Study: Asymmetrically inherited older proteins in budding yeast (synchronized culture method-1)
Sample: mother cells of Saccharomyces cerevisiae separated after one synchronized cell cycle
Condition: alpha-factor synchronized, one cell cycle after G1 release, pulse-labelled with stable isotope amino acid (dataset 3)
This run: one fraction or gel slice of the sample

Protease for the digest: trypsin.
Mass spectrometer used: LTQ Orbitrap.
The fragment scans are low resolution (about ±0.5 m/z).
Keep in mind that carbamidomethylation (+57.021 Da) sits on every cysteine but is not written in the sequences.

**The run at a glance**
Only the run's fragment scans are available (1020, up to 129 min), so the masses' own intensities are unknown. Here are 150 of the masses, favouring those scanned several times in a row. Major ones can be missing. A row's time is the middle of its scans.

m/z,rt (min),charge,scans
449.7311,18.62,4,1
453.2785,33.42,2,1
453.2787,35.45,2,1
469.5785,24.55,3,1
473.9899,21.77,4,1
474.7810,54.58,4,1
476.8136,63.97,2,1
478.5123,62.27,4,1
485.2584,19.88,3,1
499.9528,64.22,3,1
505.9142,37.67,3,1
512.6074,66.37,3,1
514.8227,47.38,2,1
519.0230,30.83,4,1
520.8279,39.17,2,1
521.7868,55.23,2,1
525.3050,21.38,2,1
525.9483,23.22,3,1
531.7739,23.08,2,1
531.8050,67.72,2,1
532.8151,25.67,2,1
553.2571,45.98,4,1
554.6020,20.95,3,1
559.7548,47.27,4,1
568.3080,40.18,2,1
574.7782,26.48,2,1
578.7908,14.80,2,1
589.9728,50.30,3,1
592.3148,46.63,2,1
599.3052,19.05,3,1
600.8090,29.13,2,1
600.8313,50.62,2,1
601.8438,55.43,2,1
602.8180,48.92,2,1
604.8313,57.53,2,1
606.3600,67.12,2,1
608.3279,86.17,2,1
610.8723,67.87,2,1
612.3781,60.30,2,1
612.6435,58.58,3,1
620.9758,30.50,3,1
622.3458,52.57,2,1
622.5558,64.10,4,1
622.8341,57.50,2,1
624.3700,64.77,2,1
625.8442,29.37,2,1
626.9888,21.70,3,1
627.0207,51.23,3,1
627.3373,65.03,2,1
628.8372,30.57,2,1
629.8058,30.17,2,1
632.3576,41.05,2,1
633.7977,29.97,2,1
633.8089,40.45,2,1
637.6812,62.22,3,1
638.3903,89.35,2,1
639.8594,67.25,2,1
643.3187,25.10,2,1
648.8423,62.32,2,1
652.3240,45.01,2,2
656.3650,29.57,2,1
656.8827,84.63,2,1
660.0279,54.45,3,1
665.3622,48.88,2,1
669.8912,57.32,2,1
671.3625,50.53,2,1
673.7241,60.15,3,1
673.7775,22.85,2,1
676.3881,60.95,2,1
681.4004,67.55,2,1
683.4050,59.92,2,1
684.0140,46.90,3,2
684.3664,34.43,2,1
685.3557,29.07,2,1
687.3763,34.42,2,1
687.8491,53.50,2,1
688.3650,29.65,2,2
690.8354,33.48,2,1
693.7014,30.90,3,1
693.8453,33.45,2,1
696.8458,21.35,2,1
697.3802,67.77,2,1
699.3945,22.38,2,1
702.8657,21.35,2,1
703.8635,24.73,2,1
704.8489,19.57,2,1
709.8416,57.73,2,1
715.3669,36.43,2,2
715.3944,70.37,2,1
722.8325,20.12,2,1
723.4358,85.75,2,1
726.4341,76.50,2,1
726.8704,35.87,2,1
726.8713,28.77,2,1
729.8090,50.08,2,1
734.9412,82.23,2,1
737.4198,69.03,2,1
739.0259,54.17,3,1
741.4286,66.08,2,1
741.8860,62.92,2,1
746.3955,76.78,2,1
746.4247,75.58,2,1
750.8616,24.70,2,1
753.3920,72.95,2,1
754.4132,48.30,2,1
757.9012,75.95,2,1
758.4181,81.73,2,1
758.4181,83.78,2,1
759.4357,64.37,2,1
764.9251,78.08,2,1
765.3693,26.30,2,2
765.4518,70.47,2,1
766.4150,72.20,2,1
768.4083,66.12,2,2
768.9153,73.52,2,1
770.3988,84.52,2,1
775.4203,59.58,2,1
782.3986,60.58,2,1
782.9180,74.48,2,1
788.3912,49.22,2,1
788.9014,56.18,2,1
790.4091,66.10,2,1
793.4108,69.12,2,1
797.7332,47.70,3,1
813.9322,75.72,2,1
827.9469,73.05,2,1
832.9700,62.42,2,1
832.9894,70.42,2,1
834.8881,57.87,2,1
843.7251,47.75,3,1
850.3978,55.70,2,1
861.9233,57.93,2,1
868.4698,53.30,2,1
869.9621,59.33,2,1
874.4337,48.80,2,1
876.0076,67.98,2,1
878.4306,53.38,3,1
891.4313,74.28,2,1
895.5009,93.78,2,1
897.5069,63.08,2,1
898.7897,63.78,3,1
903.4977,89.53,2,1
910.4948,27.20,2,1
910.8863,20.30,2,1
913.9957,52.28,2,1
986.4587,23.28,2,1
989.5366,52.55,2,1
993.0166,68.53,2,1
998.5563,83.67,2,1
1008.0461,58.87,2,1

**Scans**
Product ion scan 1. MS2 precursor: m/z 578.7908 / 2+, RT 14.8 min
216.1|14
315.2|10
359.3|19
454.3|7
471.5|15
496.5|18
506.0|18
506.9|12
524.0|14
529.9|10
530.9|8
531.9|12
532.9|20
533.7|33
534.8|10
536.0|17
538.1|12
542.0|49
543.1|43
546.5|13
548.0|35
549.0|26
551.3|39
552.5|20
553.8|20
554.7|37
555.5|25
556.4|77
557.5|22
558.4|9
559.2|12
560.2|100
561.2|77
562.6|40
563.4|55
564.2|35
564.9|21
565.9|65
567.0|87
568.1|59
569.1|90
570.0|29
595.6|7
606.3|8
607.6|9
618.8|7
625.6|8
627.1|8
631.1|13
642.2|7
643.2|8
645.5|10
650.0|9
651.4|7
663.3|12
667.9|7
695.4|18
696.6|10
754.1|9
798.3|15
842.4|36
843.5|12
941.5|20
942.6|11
Putative peptide: SQVFAQHPDK
Assignment confidence: 90%
Ions assigned:
359.3  y(3)
695.4  y(6)
842.4  y(7)
941.5  y(8)
471.5  y(8)++
216.1  b(2)
315.2  b(3)
798.3  b(7)
606.3  y(5)-H2O
643.2  b(6)-H2O
696.6  y(6) isotope
843.5  y(7) isotope
942.6  y(8) isotope

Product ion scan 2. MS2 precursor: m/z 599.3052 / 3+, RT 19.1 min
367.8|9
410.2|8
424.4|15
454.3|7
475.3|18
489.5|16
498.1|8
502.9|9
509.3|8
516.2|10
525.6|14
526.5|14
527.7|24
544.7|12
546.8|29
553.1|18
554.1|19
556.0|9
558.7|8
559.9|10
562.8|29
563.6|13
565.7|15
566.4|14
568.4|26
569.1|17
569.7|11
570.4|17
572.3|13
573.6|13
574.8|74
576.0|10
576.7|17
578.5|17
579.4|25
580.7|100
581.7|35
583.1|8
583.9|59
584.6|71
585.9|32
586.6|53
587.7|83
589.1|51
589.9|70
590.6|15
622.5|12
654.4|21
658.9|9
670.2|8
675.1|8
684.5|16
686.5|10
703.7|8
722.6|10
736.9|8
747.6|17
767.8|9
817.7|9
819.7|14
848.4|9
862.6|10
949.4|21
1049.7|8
Putative peptide: TGGHRPQISDEEVSKR
Assignment confidence: 50%
Not ruled out: TGGHRPQLSDEEVSKR [50%]
Ions assigned under the best match:
489.5  y(4)
862.6  y(7)
949.4  y(8)
475.3  y(8)++
722.6  y(12)++
819.7  y(14)++
509.3  b(5)
367.8  b(7)++
424.4  b(8)++
1049.7  b(10)
589.9  b(11)++
654.4  b(12)++
703.7  b(13)++
747.6  b(14)++ or y(6)

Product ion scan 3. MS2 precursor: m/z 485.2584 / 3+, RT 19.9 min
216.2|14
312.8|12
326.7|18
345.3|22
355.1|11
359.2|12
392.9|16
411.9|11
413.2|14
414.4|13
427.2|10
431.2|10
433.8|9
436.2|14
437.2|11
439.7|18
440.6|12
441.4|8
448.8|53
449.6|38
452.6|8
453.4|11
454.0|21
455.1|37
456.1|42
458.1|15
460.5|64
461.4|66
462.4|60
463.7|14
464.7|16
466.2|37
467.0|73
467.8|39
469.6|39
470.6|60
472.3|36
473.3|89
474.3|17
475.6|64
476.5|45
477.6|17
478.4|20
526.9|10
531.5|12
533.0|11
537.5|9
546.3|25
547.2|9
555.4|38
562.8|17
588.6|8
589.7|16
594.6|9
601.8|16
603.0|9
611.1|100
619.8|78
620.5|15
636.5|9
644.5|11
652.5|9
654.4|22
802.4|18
Putative peptide: SKEGLHGTLGEPTK
Assignment confidence: 99%
Ions assigned:
644.5  y(6)
802.4  y(8)
470.6  y(9)++
526.9  y(10)++
619.8  y(12)++
216.2  b(2)
326.7  b(6)++
654.4  b(13)++
345.3  y(3) or b(3)
555.4  y(11)++ or b(11)++

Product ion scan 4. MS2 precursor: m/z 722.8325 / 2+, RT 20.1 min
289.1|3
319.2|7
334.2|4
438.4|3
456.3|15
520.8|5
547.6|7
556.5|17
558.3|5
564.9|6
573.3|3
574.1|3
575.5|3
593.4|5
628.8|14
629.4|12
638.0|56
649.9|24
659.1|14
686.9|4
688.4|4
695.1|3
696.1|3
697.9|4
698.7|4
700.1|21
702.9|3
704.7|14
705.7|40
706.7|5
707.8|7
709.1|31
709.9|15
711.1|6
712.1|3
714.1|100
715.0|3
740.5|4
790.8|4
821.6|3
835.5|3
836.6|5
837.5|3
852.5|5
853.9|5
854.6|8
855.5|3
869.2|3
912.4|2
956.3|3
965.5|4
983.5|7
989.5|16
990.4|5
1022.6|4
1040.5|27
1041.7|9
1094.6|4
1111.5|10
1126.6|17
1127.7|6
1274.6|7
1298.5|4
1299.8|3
Putative peptide: AVYAGENFHHGDK
Assignment confidence: 99%
Ions assigned:
319.2  y(3)
456.3  y(4)
593.4  y(5)
740.5  y(6)
854.6  y(7)
983.5  y(8)
1040.5  y(9)
520.8  y(9)++
1111.5  y(10)
556.5  y(10)++
1274.6  y(11)
638.0  y(11)++
334.2  b(3)
852.5  b(8)
989.5  b(9)
1126.6  b(10)
1298.5  b(12)
649.9  b(12)++
965.5  y(8)-H2O
1022.6  y(9)-H2O
1094.6  y(10)-NH3
573.3  b(6)-H2O
688.4  b(7)-NH3
835.5  b(8)-NH3
714.1  parent-H2O++
855.5  y(7) isotope
990.4  b(9) isotope
1041.7  y(9) isotope
1127.7  b(10) isotope

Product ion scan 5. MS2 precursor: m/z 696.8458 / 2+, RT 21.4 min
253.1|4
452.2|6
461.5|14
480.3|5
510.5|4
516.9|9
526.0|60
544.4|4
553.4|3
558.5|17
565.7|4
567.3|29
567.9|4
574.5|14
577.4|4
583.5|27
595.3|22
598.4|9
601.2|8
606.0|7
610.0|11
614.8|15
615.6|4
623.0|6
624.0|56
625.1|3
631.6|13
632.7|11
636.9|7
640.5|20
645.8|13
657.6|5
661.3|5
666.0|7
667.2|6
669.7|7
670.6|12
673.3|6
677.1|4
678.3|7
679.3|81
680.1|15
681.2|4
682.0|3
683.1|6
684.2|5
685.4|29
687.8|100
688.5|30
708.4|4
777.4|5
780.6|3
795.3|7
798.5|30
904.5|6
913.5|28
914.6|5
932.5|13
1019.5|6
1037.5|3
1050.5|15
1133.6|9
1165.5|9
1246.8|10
Putative peptide: INDHDLSHSNLK
Assignment confidence: 99%
Ions assigned:
461.5  y(4)
598.4  y(5)
685.4  y(6)
798.5  y(7)
913.5  y(8)
1050.5  y(9)
526.0  y(9)++
1165.5  y(10)
583.5  y(10)++
640.5  y(11)++
480.3  b(4)
595.3  b(5)
708.4  b(6)
795.3  b(7)
932.5  b(8)
1019.5  b(9)
1133.6  b(10)
1246.8  b(11)
624.0  b(11)++
780.6  y(7)-H2O
516.9  y(9)-H2O++
574.5  y(10)-H2O++
577.4  b(5)-H2O
777.4  b(7)-H2O
452.2  a(4)
567.3  a(5)
904.5  a(8)
687.8  parent-H2O++

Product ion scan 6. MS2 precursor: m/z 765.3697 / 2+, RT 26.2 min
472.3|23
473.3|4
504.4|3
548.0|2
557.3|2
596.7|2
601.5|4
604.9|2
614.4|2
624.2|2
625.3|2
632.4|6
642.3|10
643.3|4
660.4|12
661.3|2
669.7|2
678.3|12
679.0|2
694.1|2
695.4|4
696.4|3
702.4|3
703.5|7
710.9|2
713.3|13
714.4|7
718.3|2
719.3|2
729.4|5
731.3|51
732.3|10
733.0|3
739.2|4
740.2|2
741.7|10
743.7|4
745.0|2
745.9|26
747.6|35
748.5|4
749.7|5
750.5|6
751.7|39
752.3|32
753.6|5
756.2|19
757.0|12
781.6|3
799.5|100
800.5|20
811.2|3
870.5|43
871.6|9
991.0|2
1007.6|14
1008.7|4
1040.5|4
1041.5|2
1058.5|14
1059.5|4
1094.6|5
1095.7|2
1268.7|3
Putative peptide: SSFNSHAPTEPISR
Assignment confidence: 99%
Ions assigned:
472.3  y(4)
601.5  y(5)
702.4  y(6)
799.5  y(7)
870.5  y(8)
1007.6  y(9)
504.4  y(9)++
1094.6  y(10)
548.0  y(10)++
604.9  y(11)++
660.4  b(6)
731.3  b(7)
1058.5  b(10)
1268.7  b(12)
642.3  b(6)-H2O
713.3  b(7)-H2O
1040.5  b(10)-H2O
632.4  a(6)
678.3  y(12)++ or b(13)++
756.2  parent-H2O++
473.3  y(4) isotope
661.3  b(6) isotope
732.3  b(7) isotope
800.5  y(7) isotope
871.6  y(8) isotope
1008.7  y(9) isotope
1059.5  b(10) isotope
1095.7  y(10) isotope

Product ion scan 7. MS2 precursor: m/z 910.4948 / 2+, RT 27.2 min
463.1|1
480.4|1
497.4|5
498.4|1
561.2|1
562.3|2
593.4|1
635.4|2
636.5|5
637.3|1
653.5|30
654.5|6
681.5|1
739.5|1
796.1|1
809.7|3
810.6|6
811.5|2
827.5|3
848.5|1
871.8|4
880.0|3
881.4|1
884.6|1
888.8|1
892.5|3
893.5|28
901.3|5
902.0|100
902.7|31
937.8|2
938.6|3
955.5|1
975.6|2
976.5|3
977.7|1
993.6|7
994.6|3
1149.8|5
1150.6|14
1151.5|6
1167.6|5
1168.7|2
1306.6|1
Putative peptide: LNGVIGVDVSGGVETNGVK[Label:13C(6)]
Assignment confidence: 55%
Ions assigned:
809.7  y(8)
497.4  b(5)
993.6  b(11)-H2O
653.5  y(6) or b(7)
1150.6  y(12)-NH3 or b(13)-NH3
902.0  parent-H2O++
498.4  b(5) isotope

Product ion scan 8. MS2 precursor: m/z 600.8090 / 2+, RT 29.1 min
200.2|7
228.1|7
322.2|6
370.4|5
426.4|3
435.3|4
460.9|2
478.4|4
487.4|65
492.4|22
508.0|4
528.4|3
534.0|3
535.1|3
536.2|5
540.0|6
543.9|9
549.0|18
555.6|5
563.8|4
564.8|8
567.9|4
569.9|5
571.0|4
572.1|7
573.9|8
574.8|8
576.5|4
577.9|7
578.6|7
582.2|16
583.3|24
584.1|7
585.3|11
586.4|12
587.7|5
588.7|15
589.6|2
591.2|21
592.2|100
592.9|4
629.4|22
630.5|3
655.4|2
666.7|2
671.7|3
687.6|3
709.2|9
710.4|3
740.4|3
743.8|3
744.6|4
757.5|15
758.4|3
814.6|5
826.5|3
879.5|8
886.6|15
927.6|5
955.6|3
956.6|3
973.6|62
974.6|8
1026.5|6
Putative peptide: NISEQHGIFR
Assignment confidence: 99%
Ions assigned:
322.2  y(2)
435.3  y(3)
492.4  y(4)
629.4  y(5)
757.5  y(6)
886.6  y(7)
973.6  y(8)
487.4  y(8)++
543.9  y(9)++
228.1  b(2)
709.2  b(6)
879.5  b(8)
1026.5  b(9)
740.4  y(6)-NH3
955.6  y(8)-H2O
426.4  b(4)-H2O
200.2  a(2)
592.2  parent-H2O++
630.5  y(5) isotope
710.4  b(6) isotope
758.4  y(6) isotope
974.6  y(8) isotope

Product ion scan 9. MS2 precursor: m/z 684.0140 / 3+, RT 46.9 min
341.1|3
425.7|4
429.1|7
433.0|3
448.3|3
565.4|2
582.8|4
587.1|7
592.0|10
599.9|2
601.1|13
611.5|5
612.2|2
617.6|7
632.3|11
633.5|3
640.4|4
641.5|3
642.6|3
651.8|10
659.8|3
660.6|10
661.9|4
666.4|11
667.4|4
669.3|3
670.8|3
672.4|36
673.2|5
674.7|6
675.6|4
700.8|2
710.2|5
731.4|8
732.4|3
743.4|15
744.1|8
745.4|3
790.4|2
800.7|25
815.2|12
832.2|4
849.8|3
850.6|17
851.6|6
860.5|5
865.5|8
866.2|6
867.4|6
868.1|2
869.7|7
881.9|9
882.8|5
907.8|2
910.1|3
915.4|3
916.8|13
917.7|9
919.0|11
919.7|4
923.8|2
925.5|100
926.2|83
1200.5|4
Putative peptide: SISYNPSQHSVLVNEANGK[Label:13C(6)]
Assignment confidence: 90%
Ions assigned:
850.6  y(8)
651.8  y(12)++
743.4  y(14)++
800.7  y(15)++
881.9  y(16)++
925.5  y(17)++
565.4  b(5)
1200.5  b(11)
601.1  b(11)++
731.4  b(7)-H2O
592.0  b(11)-H2O++
916.8  y(17)-H2O++ or y(17)-NH3++
851.6  y(8) isotope

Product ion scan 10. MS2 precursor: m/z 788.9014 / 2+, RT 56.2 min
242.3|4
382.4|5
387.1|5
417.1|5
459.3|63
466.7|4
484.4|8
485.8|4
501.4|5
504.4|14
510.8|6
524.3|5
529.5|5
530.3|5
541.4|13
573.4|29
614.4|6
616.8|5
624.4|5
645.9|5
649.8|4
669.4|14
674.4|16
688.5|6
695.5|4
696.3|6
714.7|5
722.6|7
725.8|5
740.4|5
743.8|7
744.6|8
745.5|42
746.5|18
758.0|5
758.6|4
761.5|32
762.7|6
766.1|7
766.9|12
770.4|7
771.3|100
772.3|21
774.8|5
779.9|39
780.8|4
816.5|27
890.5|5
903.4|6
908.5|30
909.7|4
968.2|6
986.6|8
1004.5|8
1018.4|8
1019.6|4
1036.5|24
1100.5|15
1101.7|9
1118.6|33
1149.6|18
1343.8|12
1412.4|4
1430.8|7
Putative peptide: ADQILQFSTNPQSK
Assignment confidence: 99%
Ions assigned:
459.3  y(4)
573.4  y(5)
674.4  y(6)
761.5  y(7)
908.5  y(8)
1036.5  y(9)
1149.6  y(10)
541.4  b(5)
669.4  b(6)
816.5  b(7)
903.4  b(8)
1004.5  b(9)
1118.6  b(10)
1343.8  b(12)
1430.8  b(13)
890.5  y(8)-H2O
744.6  y(13)-H2O++
524.3  b(5)-NH3
986.6  b(9)-H2O
1100.5  b(10)-H2O
779.9  parent-H2O++
762.7  y(7) isotope
909.7  y(8) isotope
1101.7  b(10)-H2O isotope

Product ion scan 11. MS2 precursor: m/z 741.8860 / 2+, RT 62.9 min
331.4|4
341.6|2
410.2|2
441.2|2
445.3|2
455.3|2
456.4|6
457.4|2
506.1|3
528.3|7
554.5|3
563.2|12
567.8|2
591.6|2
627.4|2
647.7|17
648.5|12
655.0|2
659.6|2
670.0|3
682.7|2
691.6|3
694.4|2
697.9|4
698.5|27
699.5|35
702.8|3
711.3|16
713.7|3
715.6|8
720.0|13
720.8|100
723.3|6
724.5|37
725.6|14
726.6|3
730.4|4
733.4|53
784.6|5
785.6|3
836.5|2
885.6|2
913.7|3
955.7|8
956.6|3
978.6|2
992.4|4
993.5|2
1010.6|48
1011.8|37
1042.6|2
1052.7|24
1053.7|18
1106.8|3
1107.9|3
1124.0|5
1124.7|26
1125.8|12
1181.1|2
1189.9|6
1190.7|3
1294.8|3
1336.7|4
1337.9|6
Putative peptide: TSGINPEHLSFFK[Label:13C(6)]
Assignment confidence: 99%
Ions assigned:
647.7  y(5)
784.6  y(6)
913.7  y(7)
1010.6  y(8)
506.1  y(8)++
1124.7  y(9)
563.2  y(9)++
1294.8  y(11)
691.6  y(12)++
699.5  b(7)
836.5  b(8)
1106.8  y(9)-H2O
455.3  b(5)-H2O
456.4  b(5)-NH3
331.4  a(4)
445.3  a(5)
457.4  b(5)-NH3 isotope
785.6  y(6) isotope
1011.8  y(8) isotope
1107.9  y(9)-H2O isotope
1125.8  y(9) isotope

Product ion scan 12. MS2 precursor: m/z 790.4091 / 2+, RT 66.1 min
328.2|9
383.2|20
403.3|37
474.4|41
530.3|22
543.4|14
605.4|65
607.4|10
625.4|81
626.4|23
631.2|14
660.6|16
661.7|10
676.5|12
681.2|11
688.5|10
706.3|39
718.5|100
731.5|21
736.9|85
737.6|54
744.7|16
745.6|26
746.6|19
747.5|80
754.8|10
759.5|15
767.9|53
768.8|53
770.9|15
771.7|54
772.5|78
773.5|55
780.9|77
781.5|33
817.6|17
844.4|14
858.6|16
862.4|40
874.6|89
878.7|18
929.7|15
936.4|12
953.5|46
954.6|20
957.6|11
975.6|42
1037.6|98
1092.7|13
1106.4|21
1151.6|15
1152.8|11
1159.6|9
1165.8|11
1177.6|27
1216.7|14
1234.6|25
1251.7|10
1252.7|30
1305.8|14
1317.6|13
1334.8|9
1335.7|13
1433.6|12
Putative peptide: IDVSQYGVIMAGAQK
Assignment confidence: 99%
Ions assigned:
403.3  y(4)
474.4  y(5)
605.4  y(6)
718.5  y(7)
817.6  y(8)
874.6  y(9)
1037.6  y(10)
1165.8  y(11)
1252.7  y(12)
676.5  y(13)++
328.2  b(3)
543.4  b(5)
706.3  b(6)
862.4  b(8)
975.6  b(9)
1177.6  b(11)
1234.6  b(12)
1305.8  b(13)
957.6  b(9)-H2O
1159.6  b(11)-H2O
1216.7  b(12)-H2O
781.5  parent-H2O++

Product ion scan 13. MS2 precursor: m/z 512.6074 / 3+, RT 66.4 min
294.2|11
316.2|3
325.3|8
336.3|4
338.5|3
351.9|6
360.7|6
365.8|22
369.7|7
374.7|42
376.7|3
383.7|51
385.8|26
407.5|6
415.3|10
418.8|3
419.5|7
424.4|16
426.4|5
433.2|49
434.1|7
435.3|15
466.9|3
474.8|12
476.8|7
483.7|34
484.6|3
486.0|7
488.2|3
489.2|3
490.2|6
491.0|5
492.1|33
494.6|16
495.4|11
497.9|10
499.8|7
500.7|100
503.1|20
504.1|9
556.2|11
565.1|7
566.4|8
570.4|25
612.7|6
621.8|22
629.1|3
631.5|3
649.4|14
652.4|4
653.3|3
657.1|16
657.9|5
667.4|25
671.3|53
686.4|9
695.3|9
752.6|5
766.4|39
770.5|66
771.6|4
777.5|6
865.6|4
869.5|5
Putative peptide: THEPTTVVTYLFK
Assignment confidence: 99%
Ions assigned:
294.2  y(2)
570.4  y(4)
671.3  y(5)
770.5  y(6)
385.8  y(6)++
869.5  y(7)
435.3  y(7)++
486.0  y(8)++
566.4  b(5)
667.4  b(6)
766.4  b(7)
383.7  b(7)++
865.6  b(8)
433.2  b(8)++
483.7  b(9)++
621.8  b(11)++
695.3  b(12)++
374.7  b(7)-H2O++
424.4  b(8)-H2O++
474.8  b(9)-H2O++
686.4  b(12)-H2O++
649.4  y(11)++ or b(6)-H2O
771.6  y(6) isotope

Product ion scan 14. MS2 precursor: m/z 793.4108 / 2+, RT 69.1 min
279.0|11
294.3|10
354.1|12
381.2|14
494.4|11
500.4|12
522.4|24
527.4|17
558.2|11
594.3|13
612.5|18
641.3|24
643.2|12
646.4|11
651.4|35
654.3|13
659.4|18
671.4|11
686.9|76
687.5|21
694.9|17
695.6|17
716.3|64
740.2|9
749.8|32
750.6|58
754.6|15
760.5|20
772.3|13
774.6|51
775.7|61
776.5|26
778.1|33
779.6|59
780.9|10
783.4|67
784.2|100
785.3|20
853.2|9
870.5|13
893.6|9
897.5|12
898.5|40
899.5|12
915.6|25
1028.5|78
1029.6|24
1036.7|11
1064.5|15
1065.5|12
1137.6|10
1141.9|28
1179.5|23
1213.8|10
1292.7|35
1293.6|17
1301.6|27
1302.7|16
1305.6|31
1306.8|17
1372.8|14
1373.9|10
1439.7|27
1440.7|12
Putative peptide: NVACIIQAGHDIFK
Assignment confidence: 99%
Ions assigned:
294.3  y(2)
522.4  y(4)
659.4  y(5)
716.3  y(6)
915.6  y(8)
1028.5  y(9)
1301.6  y(11)
651.4  y(11)++
1372.8  y(12)
686.9  y(12)++
558.2  b(5)
671.4  b(6)
870.5  b(8)
1064.5  b(10)
1179.5  b(11)
1292.7  b(12)
1439.7  b(13)
897.5  y(8)-H2O
654.3  b(6)-NH3
784.2  parent-H2O++
1029.6  y(9) isotope
1065.5  b(10) isotope
1293.6  b(12) isotope
1302.7  y(11) isotope
1373.9  y(12) isotope
1440.7  b(13) isotope

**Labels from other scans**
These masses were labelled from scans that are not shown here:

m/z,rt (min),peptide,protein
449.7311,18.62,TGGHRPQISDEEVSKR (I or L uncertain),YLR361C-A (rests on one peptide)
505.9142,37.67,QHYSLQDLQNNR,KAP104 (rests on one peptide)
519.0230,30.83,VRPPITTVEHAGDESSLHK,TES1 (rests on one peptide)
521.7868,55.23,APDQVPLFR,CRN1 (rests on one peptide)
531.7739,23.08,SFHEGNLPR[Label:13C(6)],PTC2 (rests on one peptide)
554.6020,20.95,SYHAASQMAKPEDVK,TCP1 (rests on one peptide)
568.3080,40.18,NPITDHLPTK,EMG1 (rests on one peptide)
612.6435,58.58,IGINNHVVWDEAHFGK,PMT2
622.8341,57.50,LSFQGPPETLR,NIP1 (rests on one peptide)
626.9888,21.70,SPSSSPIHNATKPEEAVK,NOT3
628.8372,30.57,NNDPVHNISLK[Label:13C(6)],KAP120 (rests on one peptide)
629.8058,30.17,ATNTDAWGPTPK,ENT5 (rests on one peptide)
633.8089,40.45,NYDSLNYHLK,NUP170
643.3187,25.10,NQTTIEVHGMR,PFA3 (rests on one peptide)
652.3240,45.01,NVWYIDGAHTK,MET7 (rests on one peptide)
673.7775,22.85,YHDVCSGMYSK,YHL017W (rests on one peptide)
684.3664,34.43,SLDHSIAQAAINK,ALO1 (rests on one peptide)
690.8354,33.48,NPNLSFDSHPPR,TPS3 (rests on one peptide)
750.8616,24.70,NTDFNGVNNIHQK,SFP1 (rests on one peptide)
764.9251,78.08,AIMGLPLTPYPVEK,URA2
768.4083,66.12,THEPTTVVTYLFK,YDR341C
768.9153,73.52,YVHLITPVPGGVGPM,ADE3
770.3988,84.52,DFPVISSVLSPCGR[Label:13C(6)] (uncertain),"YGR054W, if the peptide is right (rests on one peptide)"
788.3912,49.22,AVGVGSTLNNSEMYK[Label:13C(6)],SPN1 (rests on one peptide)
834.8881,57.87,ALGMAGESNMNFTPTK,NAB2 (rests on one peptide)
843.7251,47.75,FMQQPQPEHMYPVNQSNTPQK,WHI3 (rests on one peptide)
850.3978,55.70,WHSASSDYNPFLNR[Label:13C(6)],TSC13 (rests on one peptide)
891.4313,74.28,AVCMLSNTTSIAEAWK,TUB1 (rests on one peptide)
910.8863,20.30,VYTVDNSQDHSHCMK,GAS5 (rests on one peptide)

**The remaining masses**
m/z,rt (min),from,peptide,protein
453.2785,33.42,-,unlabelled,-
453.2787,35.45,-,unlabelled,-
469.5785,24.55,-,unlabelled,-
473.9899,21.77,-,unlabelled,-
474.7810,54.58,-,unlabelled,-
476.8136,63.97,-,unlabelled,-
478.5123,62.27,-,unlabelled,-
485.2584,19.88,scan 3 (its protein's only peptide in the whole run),SKEGLHGTLGEPTK,APE3 (rests on one peptide)
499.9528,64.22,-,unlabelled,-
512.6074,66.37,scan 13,THEPTTVVTYLFK,YDR341C
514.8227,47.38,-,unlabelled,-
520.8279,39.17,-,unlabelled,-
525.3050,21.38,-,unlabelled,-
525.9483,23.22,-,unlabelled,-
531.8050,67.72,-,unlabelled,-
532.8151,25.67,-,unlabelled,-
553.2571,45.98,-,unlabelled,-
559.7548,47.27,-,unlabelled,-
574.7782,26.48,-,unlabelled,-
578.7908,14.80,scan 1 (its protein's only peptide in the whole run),SQVFAQHPDK,ABF2 (rests on one peptide)
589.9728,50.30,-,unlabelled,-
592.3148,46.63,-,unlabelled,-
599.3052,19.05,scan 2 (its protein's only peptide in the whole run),TGGHRPQISDEEVSKR (I or L uncertain),YLR361C-A (rests on one peptide)
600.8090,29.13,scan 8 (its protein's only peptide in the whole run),NISEQHGIFR,INP53 (rests on one peptide)
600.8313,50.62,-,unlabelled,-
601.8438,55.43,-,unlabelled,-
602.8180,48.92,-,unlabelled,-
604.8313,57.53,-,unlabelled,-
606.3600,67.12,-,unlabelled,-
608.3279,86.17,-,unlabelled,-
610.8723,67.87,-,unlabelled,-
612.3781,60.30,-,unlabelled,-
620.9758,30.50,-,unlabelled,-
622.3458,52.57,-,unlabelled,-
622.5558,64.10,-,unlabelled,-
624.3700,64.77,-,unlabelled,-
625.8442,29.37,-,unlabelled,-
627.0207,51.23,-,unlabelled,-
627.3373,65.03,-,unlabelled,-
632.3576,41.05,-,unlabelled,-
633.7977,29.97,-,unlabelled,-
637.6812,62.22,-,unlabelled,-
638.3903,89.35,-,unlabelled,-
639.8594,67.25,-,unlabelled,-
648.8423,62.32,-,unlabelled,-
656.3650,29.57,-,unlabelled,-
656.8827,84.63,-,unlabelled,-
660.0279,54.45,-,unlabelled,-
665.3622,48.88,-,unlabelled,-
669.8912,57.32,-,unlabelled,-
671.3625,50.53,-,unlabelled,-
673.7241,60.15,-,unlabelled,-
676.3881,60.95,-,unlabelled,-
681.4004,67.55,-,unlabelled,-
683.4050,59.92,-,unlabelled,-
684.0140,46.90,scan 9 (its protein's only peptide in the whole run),SISYNPSQHSVLVNEANGK[Label:13C(6)],COP1 (rests on one peptide)
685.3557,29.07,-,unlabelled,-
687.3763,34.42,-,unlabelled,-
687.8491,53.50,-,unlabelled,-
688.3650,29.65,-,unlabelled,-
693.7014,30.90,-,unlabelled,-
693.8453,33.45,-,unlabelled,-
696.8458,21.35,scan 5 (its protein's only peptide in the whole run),INDHDLSHSNLK,RET2 (rests on one peptide)
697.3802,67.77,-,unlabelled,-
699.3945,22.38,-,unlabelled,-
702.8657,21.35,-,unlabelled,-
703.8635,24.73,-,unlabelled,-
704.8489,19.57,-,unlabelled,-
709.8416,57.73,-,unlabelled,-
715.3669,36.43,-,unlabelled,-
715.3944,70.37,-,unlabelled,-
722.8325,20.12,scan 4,AVYAGENFHHGDK,ENO2
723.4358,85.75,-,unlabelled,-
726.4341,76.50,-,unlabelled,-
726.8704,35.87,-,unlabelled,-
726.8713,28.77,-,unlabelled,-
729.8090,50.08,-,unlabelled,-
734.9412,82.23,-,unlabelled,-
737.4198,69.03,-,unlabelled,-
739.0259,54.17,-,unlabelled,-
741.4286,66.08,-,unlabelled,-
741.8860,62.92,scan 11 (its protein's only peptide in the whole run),TSGINPEHLSFFK[Label:13C(6)],TOM1 (rests on one peptide)
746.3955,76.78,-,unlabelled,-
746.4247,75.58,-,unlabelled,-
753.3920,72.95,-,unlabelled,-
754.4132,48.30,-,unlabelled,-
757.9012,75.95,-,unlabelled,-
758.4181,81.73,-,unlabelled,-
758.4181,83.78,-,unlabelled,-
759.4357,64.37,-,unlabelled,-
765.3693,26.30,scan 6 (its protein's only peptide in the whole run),SSFNSHAPTEPISR,TOD6 (rests on one peptide)
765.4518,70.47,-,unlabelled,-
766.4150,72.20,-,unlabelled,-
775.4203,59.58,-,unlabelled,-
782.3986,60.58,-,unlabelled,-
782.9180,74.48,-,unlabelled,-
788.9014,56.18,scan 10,ADQILQFSTNPQSK,CRM1
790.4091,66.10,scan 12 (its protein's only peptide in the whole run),IDVSQYGVIMAGAQK,SER1 (rests on one peptide)
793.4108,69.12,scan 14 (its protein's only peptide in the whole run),NVACIIQAGHDIFK,SPT5 (rests on one peptide)
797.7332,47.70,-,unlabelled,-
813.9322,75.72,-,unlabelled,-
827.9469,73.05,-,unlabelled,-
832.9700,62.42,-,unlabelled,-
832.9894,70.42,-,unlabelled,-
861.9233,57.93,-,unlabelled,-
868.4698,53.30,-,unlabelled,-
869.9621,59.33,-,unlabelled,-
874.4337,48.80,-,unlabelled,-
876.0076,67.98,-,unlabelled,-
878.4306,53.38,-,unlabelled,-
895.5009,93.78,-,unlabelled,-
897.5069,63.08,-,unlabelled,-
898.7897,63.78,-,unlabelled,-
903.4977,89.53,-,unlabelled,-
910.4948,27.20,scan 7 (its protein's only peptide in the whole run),LNGVIGVDVSGGVETNGVK[Label:13C(6)] (uncertain),"TRP1, if the peptide is right (rests on one peptide)"
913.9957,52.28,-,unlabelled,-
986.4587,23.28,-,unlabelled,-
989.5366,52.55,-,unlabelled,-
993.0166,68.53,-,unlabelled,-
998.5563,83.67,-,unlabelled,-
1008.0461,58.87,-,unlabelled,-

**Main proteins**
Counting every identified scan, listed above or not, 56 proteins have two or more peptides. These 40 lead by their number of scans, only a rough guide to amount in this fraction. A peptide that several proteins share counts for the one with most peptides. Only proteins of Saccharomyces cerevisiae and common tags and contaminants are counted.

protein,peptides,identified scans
"Phosphoglycerate kinase (PGK1, P00560)",4,29
"Enolase 2 (ENO2, P00925)",5,21
"ATP-dependent molecular chaperone HSC82 (HSC82, P15108)",4,18
"Large ribosomal subunit protein uL3 (RPL3, P14126)",2,13
"Fructose-bisphosphate aldolase (FBA1, P14540)",2,10
"Fatty acid synthase subunit alpha (FAS2, P19097)",6,8
"Elongation factor 2 (EFT1, P32324)",4,7
"Magnesium-activated aldehyde dehydrogenase, cytosolic (ALD6, P54115)",2,7
"Adenosylhomocysteinase (SAH1, P39954)",5,6
"Pyruvate kinase 1 (CDC19, P00549)",4,5
"Pyruvate decarboxylase isozyme 1 (PDC1, P06169)",4,5
"Ribosome-associated molecular chaperone SSB2 (SSB2, P40150) (or a close relative)",3,5
"Arginine--tRNA ligase, cytoplasmic (YDR341C, Q05506)",2,5
"Large ribosomal subunit protein uL14A (RPL23A, P0CX41)",2,5
"Importin subunit beta-4 (KAP123, P40069)",4,4
"Protein SCP160 (SCP160, P06105)",4,4
"Keratin, type II cytoskeletal 1 (KRT1, P04264, Homo sapiens), a common contaminant",4,4
"Heat shock protein SSA1 (SSA1, P10591) (or a close relative)",3,4
"Heat shock protein 104 (HSP104, P31539)",3,3
"GMP synthase [glutamine-hydrolyzing] (GUA1, P38625)",3,3
"Exportin-1 (CRM1, P30822)",3,3
"Multifunctional protein URA2 (URA2, P07259)",3,3
"V-type proton ATPase catalytic subunit A (VMA1, P17255)",3,3
"Nucleosome assembly protein (NAP1, P25293)",3,3
"Cystathionine gamma-lyase (CYS3, P31373)",3,3
"Elongation factor 1-alpha (TEF1, P02994)",2,3
"Large ribosomal subunit protein eL8A (RPL8A, P17076)",2,3
"Dihydrolipoyl dehydrogenase, mitochondrial (LPD1, P09624)",2,3
"Asparagine--tRNA ligase, cytoplasmic (DED81, P38707)",2,3
"Ketol-acid reductoisomerase, mitochondrial (ILV5, P06168)",2,3
"Glutamine--fructose-6-phosphate aminotransferase [isomerizing] (GFA1, P14742)",2,3
"Acetyl-CoA carboxylase (ACC1, Q00955)",2,2
"Multifunctional tryptophan biosynthesis protein (TRP3, P00937)",2,2
"Cell wall mannoprotein HSP150 (HSP150, P32478)",2,2
"Plasma membrane ATPase 1 (PMA1, P05030)",2,2
"Endoplasmic reticulum transmembrane helix translocase (SPF1, P39986)",2,2
"V-type proton ATPase subunit B (VMA2, P16140)",2,2
"Chorismate synthase ARO2 (ARO2, P28777)",2,2
"ATP synthase subunit alpha, mitochondrial (ATP1, P07251)",2,2
"Flavohemoprotein (YHB1, P39676)",2,2